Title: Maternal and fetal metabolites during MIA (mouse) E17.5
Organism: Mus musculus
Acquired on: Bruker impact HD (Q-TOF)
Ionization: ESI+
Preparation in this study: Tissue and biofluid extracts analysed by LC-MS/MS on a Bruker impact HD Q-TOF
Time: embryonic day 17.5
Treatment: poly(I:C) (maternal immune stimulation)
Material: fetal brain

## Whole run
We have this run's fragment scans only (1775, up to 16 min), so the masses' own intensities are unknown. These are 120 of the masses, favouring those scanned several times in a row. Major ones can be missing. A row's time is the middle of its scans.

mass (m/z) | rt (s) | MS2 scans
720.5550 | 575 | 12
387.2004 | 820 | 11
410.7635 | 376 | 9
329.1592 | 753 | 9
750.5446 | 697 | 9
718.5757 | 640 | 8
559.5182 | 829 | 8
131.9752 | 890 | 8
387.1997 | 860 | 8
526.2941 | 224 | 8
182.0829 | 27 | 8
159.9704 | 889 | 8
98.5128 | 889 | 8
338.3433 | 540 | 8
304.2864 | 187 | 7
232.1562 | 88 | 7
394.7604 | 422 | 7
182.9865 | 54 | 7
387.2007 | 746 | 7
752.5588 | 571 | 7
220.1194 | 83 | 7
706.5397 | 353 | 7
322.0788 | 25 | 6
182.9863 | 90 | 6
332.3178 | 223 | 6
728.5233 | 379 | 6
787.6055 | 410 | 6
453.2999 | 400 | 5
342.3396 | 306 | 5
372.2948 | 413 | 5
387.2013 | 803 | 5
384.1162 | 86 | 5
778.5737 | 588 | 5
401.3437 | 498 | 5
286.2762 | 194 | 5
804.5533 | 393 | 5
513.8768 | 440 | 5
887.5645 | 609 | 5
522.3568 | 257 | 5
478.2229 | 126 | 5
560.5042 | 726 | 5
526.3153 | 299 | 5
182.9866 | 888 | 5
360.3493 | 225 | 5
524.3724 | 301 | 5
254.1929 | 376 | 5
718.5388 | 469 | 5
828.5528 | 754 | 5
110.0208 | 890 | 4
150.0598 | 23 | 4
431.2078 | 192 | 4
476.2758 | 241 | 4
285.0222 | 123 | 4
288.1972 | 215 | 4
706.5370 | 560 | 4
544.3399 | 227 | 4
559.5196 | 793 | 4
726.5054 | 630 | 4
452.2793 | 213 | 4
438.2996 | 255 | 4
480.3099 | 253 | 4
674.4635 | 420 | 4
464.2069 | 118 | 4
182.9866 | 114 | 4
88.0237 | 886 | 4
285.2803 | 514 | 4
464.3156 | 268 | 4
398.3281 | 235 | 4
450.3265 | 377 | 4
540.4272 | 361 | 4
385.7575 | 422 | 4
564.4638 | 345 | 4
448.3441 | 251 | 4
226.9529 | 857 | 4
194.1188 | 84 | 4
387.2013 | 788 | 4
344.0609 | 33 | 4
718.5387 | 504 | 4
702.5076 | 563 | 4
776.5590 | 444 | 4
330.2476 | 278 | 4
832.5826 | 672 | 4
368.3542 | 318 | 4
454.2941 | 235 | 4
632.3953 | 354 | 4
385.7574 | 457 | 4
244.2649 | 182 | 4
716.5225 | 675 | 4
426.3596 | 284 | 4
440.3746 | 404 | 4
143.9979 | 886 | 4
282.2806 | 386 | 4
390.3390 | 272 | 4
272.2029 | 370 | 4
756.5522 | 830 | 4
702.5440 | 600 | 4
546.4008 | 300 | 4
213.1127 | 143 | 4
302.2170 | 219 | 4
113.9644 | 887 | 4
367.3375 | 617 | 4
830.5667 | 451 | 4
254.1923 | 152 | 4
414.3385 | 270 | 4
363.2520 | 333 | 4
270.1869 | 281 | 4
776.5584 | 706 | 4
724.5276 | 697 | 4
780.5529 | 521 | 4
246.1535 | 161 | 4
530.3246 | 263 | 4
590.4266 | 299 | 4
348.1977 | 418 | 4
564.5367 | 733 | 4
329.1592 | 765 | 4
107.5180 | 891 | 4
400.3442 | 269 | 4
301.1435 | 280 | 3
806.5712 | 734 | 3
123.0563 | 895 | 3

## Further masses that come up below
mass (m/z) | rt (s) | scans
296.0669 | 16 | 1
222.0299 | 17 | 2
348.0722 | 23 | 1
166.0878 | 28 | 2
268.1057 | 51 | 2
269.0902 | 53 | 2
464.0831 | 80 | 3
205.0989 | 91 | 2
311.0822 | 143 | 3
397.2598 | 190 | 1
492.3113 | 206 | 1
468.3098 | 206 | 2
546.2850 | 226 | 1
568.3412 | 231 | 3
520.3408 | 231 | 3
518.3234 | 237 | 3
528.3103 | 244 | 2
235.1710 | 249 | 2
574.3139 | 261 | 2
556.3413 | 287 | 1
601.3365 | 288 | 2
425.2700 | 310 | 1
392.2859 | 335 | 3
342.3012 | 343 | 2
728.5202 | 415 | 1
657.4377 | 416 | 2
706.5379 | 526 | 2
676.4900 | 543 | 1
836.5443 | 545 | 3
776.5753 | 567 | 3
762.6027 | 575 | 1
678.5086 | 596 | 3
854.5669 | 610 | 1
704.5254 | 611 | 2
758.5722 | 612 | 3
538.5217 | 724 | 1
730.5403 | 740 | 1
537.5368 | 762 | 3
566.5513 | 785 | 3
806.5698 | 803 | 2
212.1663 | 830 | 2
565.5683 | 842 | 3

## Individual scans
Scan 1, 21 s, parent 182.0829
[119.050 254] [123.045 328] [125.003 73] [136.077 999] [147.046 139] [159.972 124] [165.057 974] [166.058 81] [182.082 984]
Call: Level 2: Tyrosine | C9H11NO3 | [M+H]+ | NC(Cc1ccc(O)cc1)C(=O)O. Belongs to Organic acids and derivatives / Carboxylic acids and derivatives.
Assigned peaks:
  182.082 C9H12NO3+ (precursor)
  165.057 C9H9O3+ (loss of NH3)
  147.046 C9H7O2+ (loss of H2O + NH3)
  136.077 C8H10NO+ (loss of CH2O2)
  123.045 C7H7O2+ (loss of C2H5NO)
  119.050 C8H7O+ (loss of CH5NO2)

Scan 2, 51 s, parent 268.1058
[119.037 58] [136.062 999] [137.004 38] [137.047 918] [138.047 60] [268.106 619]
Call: [M+H]+ of C10H13N5O4, probably Adenosine, Nc1ncnc2c1ncn2C1OC(CO)C(O)C1O. Class: Purine nucleosides.
Assigned peaks:
  268.106 C10H14N5O4+ (precursor)
  137.047 C5H5N4O+
  136.062 C5H6N5+ protonated adenine
  119.037 C5H3N4+
Ranked candidates for C10H13N5O4 [M+H]+:
  Adenosine, Nc1ncnc2c1ncn2C1OC(CO)C(O)C1O 0.80
  something else 0.20

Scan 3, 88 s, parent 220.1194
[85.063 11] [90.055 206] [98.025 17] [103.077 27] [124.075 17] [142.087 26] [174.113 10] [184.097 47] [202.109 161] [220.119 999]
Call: [M+H]+, C9H17NO5, CC(C)(CO)C(O)C(=O)NCCC(=O)O, pantothenic acid [level 2].
Assigned peaks:
  220.119 C9H18NO5+ (precursor)
  202.109 C9H16NO4+ (loss of H2O)
  184.097 C9H14NO3+ (loss of 2 H2O)
  174.113 C8H16NO3+ (loss of CH2O2)
  142.087 C7H12NO2+ (loss of C2H6O3)
  124.075 C7H10NO+
  103.077 C5H11O2+ from *C(O)C(C)(C)CO
  98.025 C4H4NO2+
  90.055 C3H8NO2+

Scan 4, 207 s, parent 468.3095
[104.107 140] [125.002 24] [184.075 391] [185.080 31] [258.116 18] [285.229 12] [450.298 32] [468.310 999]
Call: lysophosphatidylcholine; LPC 14:0; C22H46NO7P; [M+H]+.
Assigned peaks:
  468.310 C22H47NO7P+ (precursor)
  450.298 C22H45NO6P+ (loss of H2O)
  125.002 C2H6O4P+
  104.107 C5H14NO+

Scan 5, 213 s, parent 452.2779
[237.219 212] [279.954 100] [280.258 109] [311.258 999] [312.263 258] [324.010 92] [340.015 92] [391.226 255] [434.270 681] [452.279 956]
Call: Fragments are those of a lysophosphatidylethanolamine. Mass fits LPE 16:1, C21H42NO7P, as [M+H]+.
Assigned peaks:
  452.279 C21H43NO7P+ (precursor)
  434.270 C21H41NO6P+ (loss of H2O)
  391.226 C19H36O6P+ (loss of C2H7NO)
  311.258 C19H35O3+

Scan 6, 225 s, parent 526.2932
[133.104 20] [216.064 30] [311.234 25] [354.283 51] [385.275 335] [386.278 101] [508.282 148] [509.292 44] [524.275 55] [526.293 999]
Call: Lipid: LPE 22:6 (C27H44NO7P, [M+H]+).
Assigned peaks:
  526.293 C27H45NO7P+ (precursor)
  508.282 C27H43NO6P+ (loss of H2O)
  385.275 C25H37O3+
  354.283 C24H36NO+
  311.234 C15H36O4P+
  133.104 C10H13+

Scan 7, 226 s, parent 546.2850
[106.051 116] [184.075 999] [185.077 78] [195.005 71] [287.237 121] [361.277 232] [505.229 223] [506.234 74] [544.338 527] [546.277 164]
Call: Likely the lipid LPS 20:4 (C26H44NO9P, [M+H]+).
Assigned peaks:
  361.277 C23H37O3+
  287.237 C20H31O+
  195.005 C5H8O6P+
  106.051 C3H8NO3+

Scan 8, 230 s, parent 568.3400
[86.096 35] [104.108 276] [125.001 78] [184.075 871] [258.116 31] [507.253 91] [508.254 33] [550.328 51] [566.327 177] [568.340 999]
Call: Lipid: LPC 22:6 (C30H50NO7P, [M+H]+). Double-bond position and branching are not determined.
Assigned peaks:
  568.340 C30H51NO7P+ (precursor)
  550.328 C30H49NO6P+ (loss of H2O)
  125.001 C2H6O4P+
  104.108 C5H14NO+
  86.096 C5H12N+

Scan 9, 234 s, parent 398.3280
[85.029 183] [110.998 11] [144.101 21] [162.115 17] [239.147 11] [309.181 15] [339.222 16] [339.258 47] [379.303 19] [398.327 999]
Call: acylcarnitine; CAR 16:1; C23H43NO4; [M+H]+.
Assigned peaks:
  398.327 C23H44NO4+ (precursor)
  339.258 C20H35O4+ (loss of C3H9N)
  162.115 C7H16NO3+
  144.101 C7H14NO2+
  85.029 C4H5O2+

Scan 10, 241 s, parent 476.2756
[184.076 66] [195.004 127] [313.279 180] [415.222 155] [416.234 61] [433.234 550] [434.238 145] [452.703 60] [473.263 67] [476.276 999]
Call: Likely the lipid LPE 16:0 (C21H44NO7P, [M+Na]+).
Assigned peaks:
  476.276 C21H44NNaO7P+ (precursor)
  433.234 C19H39NaO7P+ (loss of C2H5N)
  415.222 C19H37NaO6P+ (loss of C2H7NO)
  195.004 C3H9NaO6P+

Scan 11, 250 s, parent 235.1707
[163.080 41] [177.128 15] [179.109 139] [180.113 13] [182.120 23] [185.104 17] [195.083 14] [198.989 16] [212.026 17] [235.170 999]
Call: [M+H]+ of C15H22O2, probably 3,5-Ditert-butyl-4-hydroxybenzaldehyde, CC(C)(C)c1cc(C=O)cc(C(C)(C)C)c1O. A better scan would help confirm this.
Assigned peaks:
  235.170 C15H23O2+ (precursor)
  179.109 C11H15O2+ from *c1cc(C=O)cc(C(C)(C)C)c1O
  177.128 C12H17O+ (loss of C3H6O)
Ranked candidates for C15H22O2 [M+H]+:
  3,5-Ditert-butyl-4-hydroxybenzaldehyde, CC(C)(C)c1cc(C=O)cc(C(C)(C)C)c1O 0.85
  3,5-Di-tert-butylsalicylaldehyde, CC(C)(C)c1cc(C=O)c(O)c(C(C)(C)C)c1 0.04
  something else 0.11

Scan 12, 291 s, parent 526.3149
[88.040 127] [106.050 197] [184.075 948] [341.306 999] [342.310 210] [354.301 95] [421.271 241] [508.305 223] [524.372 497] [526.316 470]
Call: [M+H]+ of LPS 18:0, C24H48NO9P.
Assigned peaks:
  526.316 C24H49NO9P+ (precursor)
  508.305 C24H47NO8P+ (loss of H2O)
  421.271 C21H42O6P+
  354.301 C21H40NO3+
  341.306 C21H41O3+
  106.050 C3H8NO3+
  88.040 C3H6NO2+

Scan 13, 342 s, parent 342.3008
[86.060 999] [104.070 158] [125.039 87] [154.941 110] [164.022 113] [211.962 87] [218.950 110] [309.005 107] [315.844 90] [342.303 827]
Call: Tentatively GABA-C16:0, CCCCCCCCCCCCCCCC(=O)NCCCC(=O)O or a related isomer (C20H39NO3, [M+H]+).
Assigned peaks:
  342.303 C20H40NO3+ (precursor)
  104.070 C4H10NO2+
  86.060 C4H8NO+
Ranked candidates for C20H39NO3 [M+H]+:
  GABA-C16:0, CCCCCCCCCCCCCCCC(=O)NCCCC(=O)O 0.41
  something else 0.59

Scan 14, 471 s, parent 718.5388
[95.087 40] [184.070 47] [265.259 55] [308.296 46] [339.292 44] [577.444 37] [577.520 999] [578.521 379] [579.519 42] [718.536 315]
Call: PE 34:1, C39H76NO8P, [M+H]+; phosphatidylethanolamine by its class-specific fragments.
Assigned peaks:
  718.536 C39H77NO8P+ (precursor)
  579.519 C33H72O5P+
  577.520 C37H69O4+
  339.292 C21H39O3+
  308.296 C20H38NO+
  95.087 C7H11+

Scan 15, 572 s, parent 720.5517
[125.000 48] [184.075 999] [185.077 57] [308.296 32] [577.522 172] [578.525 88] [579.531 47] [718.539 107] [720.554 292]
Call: [M+H]+ of PC 31:0, C39H78NO8P.
Assigned peaks:
  720.554 C39H79NO8P+ (precursor)
  578.525 C33H73NO4P+
  577.522 C37H69O4+
  125.000 C2H6O4P+

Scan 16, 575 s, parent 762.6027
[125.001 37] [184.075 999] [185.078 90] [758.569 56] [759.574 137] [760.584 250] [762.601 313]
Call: [M+H]+ of PC 34:0, C42H84NO8P (rule-based lipid annotation).

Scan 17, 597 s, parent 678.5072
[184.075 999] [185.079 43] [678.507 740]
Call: phosphatidylcholine; PC 28:0; C36H72NO8P; [M+H]+.

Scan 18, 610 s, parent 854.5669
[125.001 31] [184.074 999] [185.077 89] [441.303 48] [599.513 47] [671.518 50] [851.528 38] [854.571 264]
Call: Likely the lipid PC 42:10 (C50H80NO8P, [M+H]+). A better scan would help confirm this.

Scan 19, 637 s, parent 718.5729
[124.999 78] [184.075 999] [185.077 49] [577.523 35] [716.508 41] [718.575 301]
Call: Lipid: PC O-32:1 (C40H80NO7P, [M+H]+).
Assigned peaks:
  718.575 C40H81NO7P+ (precursor)
  124.999 C2H6O4P+

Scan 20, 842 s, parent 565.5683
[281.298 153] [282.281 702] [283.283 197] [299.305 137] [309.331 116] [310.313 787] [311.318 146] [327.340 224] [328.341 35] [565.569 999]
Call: Tentatively N-[2-(hexadecanoylamino)ethyl]octadecanamide, CCCCCCCCCCCCCCCCCC(=O)NCCNC(=O)CCCCCCCCCCCCCCC or a related isomer (C36H72N2O2, [M+H]+).
Assigned peaks:
  565.569 C36H73N2O2+ (precursor)
  327.340 C20H43N2O+
  310.313 C20H40NO+
  309.331 C20H41N2+
  299.305 C18H39N2O+
  282.281 C18H36NO+
  281.298 C18H37N2+
Ranked candidates for C36H72N2O2 [M+H]+:
  N-[2-(hexadecanoylamino)ethyl]octadecanamide, CCCCCCCCCCCCCCCCCC(=O)NCCNC(=O)CCCCCCCCCCCCCCC 0.43
  something else 0.57

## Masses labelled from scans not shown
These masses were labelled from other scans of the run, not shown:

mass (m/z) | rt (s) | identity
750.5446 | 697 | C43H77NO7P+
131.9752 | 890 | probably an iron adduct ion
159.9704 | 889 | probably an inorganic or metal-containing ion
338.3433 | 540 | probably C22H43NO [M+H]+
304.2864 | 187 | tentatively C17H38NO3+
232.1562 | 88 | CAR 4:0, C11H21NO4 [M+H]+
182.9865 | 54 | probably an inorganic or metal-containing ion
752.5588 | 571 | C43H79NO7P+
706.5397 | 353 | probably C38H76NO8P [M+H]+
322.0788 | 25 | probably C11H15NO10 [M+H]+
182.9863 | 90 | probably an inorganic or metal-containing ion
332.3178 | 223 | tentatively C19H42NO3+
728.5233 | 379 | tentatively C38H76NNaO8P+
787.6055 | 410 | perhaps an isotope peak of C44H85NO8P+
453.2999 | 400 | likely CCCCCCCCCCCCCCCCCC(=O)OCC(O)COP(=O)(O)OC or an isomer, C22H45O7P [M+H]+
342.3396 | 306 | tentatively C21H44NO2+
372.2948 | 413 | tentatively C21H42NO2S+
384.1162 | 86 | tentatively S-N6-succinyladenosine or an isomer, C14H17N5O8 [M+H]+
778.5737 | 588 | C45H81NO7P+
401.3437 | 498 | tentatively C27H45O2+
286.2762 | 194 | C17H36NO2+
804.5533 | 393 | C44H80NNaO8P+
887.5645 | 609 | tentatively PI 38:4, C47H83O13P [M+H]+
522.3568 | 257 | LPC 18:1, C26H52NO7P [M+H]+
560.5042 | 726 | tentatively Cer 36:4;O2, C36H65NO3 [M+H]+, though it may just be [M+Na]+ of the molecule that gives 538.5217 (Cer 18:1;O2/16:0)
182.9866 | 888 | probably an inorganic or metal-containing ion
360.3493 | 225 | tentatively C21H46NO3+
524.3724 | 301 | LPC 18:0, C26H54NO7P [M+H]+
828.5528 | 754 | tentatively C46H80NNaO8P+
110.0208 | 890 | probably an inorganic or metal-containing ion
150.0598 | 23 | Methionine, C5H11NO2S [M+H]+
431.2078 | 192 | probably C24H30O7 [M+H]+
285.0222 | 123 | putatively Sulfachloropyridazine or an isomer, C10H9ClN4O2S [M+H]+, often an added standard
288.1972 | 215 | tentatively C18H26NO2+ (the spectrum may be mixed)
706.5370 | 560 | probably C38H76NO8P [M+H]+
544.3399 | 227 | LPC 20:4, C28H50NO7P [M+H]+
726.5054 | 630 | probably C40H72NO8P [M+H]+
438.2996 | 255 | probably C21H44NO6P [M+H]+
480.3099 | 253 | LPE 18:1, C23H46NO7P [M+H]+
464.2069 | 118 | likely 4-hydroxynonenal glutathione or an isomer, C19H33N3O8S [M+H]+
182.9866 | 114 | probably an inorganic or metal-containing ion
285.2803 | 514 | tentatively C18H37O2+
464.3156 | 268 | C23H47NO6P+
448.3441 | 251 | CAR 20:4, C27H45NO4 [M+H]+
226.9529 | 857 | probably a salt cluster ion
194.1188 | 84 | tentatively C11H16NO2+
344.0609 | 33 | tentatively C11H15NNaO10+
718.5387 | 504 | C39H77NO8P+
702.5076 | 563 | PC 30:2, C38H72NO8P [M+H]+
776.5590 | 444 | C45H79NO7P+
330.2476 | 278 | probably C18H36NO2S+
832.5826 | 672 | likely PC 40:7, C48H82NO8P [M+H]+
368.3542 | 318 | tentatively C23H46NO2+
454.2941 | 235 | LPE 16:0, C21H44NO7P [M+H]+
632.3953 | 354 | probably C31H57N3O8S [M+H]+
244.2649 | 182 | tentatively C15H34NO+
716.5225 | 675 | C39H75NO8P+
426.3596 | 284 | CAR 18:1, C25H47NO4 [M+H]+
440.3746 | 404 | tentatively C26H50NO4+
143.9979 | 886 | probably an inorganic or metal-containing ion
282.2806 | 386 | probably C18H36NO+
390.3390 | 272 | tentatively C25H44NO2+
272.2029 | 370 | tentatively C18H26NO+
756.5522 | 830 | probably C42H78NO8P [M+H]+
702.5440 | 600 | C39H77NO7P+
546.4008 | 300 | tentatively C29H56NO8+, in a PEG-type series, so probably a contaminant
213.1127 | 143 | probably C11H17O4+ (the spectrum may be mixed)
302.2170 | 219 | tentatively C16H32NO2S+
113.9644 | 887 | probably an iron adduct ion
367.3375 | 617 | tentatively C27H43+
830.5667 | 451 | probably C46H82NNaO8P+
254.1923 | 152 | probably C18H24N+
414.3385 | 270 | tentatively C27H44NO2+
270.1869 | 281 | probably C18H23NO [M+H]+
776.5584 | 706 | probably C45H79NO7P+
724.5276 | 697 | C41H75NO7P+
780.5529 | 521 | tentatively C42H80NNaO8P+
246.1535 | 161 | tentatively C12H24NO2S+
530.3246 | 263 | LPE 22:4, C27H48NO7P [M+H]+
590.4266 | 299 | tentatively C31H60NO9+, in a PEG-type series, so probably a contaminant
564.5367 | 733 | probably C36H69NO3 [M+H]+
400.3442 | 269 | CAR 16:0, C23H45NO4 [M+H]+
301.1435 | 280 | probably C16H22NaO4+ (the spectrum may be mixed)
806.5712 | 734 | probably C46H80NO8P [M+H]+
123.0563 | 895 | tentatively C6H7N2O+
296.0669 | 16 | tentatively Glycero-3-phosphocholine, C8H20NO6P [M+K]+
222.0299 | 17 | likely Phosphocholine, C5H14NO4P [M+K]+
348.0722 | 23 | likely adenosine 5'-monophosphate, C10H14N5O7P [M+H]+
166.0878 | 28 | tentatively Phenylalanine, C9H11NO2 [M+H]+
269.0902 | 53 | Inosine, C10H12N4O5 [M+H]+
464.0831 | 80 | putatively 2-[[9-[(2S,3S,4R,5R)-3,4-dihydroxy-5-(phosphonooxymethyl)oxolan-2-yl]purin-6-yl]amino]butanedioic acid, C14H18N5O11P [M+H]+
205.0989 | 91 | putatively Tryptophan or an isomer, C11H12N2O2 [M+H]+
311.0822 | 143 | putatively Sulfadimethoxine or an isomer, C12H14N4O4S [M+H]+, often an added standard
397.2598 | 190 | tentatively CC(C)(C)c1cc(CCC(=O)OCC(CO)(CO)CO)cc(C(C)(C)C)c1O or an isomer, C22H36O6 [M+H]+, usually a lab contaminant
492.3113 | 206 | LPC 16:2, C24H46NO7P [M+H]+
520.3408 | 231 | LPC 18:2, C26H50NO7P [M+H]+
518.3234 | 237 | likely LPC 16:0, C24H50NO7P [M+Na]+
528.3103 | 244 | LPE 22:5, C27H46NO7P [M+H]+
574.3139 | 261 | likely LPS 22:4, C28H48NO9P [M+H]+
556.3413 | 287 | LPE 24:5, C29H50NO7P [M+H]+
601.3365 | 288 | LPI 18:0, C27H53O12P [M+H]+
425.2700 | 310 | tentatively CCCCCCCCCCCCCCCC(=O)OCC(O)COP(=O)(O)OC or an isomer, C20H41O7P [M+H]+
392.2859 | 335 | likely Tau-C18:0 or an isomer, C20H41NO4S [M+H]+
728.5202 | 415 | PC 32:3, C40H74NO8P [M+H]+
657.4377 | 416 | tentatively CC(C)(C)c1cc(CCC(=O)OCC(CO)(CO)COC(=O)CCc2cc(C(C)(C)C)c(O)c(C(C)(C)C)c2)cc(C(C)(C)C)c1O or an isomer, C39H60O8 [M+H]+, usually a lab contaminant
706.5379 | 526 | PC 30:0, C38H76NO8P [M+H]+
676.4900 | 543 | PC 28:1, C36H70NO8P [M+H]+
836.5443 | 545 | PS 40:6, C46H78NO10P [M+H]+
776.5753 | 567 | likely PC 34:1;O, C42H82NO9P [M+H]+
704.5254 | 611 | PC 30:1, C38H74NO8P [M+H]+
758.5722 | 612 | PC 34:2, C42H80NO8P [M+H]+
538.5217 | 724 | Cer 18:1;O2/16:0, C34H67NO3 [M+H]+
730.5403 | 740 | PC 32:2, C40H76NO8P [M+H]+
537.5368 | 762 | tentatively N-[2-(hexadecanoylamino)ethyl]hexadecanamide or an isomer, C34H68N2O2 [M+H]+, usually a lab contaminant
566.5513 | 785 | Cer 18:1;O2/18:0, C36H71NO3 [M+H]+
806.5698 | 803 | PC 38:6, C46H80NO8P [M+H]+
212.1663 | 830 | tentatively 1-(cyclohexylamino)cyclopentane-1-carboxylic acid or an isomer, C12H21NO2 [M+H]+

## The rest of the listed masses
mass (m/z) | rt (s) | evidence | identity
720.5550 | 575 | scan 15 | PC 31:0, C39H78NO8P [M+H]+
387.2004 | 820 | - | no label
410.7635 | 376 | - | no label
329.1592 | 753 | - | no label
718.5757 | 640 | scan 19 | PC O-32:1, C40H80NO7P [M+H]+
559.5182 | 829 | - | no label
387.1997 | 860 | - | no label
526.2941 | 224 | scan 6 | LPE 22:6, C27H44NO7P [M+H]+
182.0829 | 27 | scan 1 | putatively Tyrosine, C9H11NO3 [M+H]+
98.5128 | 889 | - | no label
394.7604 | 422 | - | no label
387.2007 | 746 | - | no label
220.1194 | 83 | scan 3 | putatively pantothenic acid, C9H17NO5 [M+H]+
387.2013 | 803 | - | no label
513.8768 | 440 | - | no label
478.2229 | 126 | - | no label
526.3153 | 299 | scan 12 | LPS 18:0, C24H48NO9P [M+H]+
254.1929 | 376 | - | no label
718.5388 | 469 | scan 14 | PE 34:1, C39H76NO8P [M+H]+
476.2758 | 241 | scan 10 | likely LPE 16:0, C21H44NO7P [M+Na]+
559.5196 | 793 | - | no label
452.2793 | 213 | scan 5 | LPE 16:1, C21H42NO7P [M+H]+
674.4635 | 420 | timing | probably [M+NH4]+ of the molecule that gives 657.4377 (C39H60O8), usually a lab contaminant
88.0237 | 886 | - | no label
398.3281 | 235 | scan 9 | CAR 16:1, C23H43NO4 [M+H]+
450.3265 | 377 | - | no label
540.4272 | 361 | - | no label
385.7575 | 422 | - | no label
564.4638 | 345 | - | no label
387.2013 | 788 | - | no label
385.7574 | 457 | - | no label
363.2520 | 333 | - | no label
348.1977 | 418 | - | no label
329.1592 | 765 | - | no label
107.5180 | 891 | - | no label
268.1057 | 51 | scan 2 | likely Adenosine, C10H13N5O4 [M+H]+
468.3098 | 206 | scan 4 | LPC 14:0, C22H46NO7P [M+H]+
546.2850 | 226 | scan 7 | likely LPS 20:4, C26H44NO9P [M+H]+
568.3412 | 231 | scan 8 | LPC 22:6, C30H50NO7P [M+H]+
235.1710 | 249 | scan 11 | likely 3,5-Ditert-butyl-4-hydroxybenzaldehyde, C15H22O2 [M+H]+, usually a lab contaminant
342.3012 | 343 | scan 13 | tentatively GABA-C16:0 or an isomer, C20H39NO3 [M+H]+
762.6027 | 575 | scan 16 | PC 34:0, C42H84NO8P [M+H]+
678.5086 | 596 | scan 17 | PC 28:0, C36H72NO8P [M+H]+
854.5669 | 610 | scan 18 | likely PC 42:10, C50H80NO8P [M+H]+
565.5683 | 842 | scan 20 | tentatively N-[2-(hexadecanoylamino)ethyl]octadecanamide or an isomer, C36H72N2O2 [M+H]+, usually a lab contaminant

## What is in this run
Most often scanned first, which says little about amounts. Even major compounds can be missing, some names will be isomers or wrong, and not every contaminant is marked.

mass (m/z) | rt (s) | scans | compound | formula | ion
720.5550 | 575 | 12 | PC 31:0 | C39H78NO8P | [M+H]+
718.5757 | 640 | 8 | PC O-32:1 | C40H80NO7P | [M+H]+
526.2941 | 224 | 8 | LPE 22:6 | C27H44NO7P | [M+H]+
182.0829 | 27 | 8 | putatively Tyrosine | C9H11NO3 | [M+H]+
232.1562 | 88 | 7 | CAR 4:0 | C11H21NO4 | [M+H]+
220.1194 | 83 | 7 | putatively pantothenic acid | C9H17NO5 | [M+H]+
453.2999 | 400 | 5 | likely CCCCCCCCCCCCCCCCCC(=O)OCC(O)COP(=O)(O)OC or an isomer | C22H45O7P | [M+H]+
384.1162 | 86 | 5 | tentatively S-N6-succinyladenosine or an isomer | C14H17N5O8 | [M+H]+
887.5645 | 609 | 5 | tentatively PI 38:4 | C47H83O13P | [M+H]+
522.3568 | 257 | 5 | LPC 18:1 | C26H52NO7P | [M+H]+
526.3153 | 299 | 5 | LPS 18:0 | C24H48NO9P | [M+H]+
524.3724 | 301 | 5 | LPC 18:0 | C26H54NO7P | [M+H]+
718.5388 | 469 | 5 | PE 34:1 | C39H76NO8P | [M+H]+
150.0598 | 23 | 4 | Methionine | C5H11NO2S | [M+H]+
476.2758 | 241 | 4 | likely LPE 16:0 | C21H44NO7P | [M+Na]+
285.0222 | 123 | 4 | putatively Sulfachloropyridazine or an isomer, often an added standard | C10H9ClN4O2S | [M+H]+
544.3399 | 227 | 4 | LPC 20:4 | C28H50NO7P | [M+H]+
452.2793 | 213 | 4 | LPE 16:1 | C21H42NO7P | [M+H]+
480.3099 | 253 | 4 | LPE 18:1 | C23H46NO7P | [M+H]+
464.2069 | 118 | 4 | likely 4-hydroxynonenal glutathione or an isomer | C19H33N3O8S | [M+H]+
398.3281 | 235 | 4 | CAR 16:1 | C23H43NO4 | [M+H]+
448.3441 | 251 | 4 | CAR 20:4 | C27H45NO4 | [M+H]+
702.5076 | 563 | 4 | PC 30:2 | C38H72NO8P | [M+H]+
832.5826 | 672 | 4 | likely PC 40:7 | C48H82NO8P | [M+H]+
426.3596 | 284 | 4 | CAR 18:1 | C25H47NO4 | [M+H]+
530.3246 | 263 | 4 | LPE 22:4 | C27H48NO7P | [M+H]+
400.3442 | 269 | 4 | CAR 16:0 | C23H45NO4 | [M+H]+
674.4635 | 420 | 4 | tentatively CC(C)(C)c1cc(CCC(=O)OCC(CO)(CO)COC(=O)CCc2cc(C(C)(C)C)c(O)c(C(C)(C)C)c2)cc(C(C)(C)C)c1O or an isomer, usually a lab contaminant | C39H60O8 | probably [M+NH4]+
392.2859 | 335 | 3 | likely Tau-C18:0 or an isomer | C20H41NO4S | [M+H]+
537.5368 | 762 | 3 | tentatively N-[2-(hexadecanoylamino)ethyl]hexadecanamide or an isomer, usually a lab contaminant | C34H68N2O2 | [M+H]+
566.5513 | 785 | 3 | Cer 18:1;O2/18:0 | C36H71NO3 | [M+H]+
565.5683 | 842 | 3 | tentatively N-[2-(hexadecanoylamino)ethyl]octadecanamide or an isomer, usually a lab contaminant | C36H72N2O2 | [M+H]+
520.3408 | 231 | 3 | LPC 18:2 | C26H50NO7P | [M+H]+
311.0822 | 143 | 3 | putatively Sulfadimethoxine or an isomer, often an added standard | C12H14N4O4S | [M+H]+
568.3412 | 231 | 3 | LPC 22:6 | C30H50NO7P | [M+H]+
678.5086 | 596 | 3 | PC 28:0 | C36H72NO8P | [M+H]+
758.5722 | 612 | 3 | PC 34:2 | C42H80NO8P | [M+H]+
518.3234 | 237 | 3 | likely LPC 16:0 | C24H50NO7P | [M+Na]+
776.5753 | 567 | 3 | likely PC 34:1;O | C42H82NO9P | [M+H]+
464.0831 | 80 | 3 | putatively 2-[[9-[(2S,3S,4R,5R)-3,4-dihydroxy-5-(phosphonooxymethyl)oxolan-2-yl]purin-6-yl]amino]butanedioic acid | C14H18N5O11P | [M+H]+
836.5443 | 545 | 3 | PS 40:6 | C46H78NO10P | [M+H]+
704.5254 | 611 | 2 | PC 30:1 | C38H74NO8P | [M+H]+
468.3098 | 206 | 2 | LPC 14:0 | C22H46NO7P | [M+H]+
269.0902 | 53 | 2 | Inosine | C10H12N4O5 | [M+H]+
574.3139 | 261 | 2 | likely LPS 22:4 | C28H48NO9P | [M+H]+
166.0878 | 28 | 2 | tentatively Phenylalanine | C9H11NO2 | [M+H]+
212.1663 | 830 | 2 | tentatively 1-(cyclohexylamino)cyclopentane-1-carboxylic acid or an isomer | C12H21NO2 | [M+H]+
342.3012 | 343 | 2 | tentatively GABA-C16:0 or an isomer | C20H39NO3 | [M+H]+
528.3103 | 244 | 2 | LPE 22:5 | C27H46NO7P | [M+H]+
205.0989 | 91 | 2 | putatively Tryptophan or an isomer | C11H12N2O2 | [M+H]+
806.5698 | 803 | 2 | PC 38:6 | C46H80NO8P | [M+H]+
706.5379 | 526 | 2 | PC 30:0 | C38H76NO8P | [M+H]+
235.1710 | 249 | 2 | likely 3,5-Ditert-butyl-4-hydroxybenzaldehyde, usually a lab contaminant | C15H22O2 | [M+H]+
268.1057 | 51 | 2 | likely Adenosine | C10H13N5O4 | [M+H]+
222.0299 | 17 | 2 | likely Phosphocholine | C5H14NO4P | [M+K]+
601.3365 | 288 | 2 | LPI 18:0 | C27H53O12P | [M+H]+
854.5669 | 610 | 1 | likely PC 42:10 | C50H80NO8P | [M+H]+
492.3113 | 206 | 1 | LPC 16:2 | C24H46NO7P | [M+H]+
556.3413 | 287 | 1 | LPE 24:5 | C29H50NO7P | [M+H]+
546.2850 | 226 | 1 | likely LPS 20:4 | C26H44NO9P | [M+H]+
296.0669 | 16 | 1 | tentatively Glycero-3-phosphocholine | C8H20NO6P | [M+K]+
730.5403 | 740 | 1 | PC 32:2 | C40H76NO8P | [M+H]+
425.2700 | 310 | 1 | tentatively CCCCCCCCCCCCCCCC(=O)OCC(O)COP(=O)(O)OC or an isomer | C20H41O7P | [M+H]+
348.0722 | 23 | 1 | likely adenosine 5'-monophosphate | C10H14N5O7P | [M+H]+
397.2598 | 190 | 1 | tentatively CC(C)(C)c1cc(CCC(=O)OCC(CO)(CO)CO)cc(C(C)(C)C)c1O or an isomer, usually a lab contaminant | C22H36O6 | [M+H]+
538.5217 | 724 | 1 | Cer 18:1;O2/16:0 | C34H67NO3 | [M+H]+
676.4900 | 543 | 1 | PC 28:1 | C36H70NO8P | [M+H]+
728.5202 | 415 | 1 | PC 32:3 | C40H74NO8P | [M+H]+
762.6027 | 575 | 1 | PC 34:0 | C42H84NO8P | [M+H]+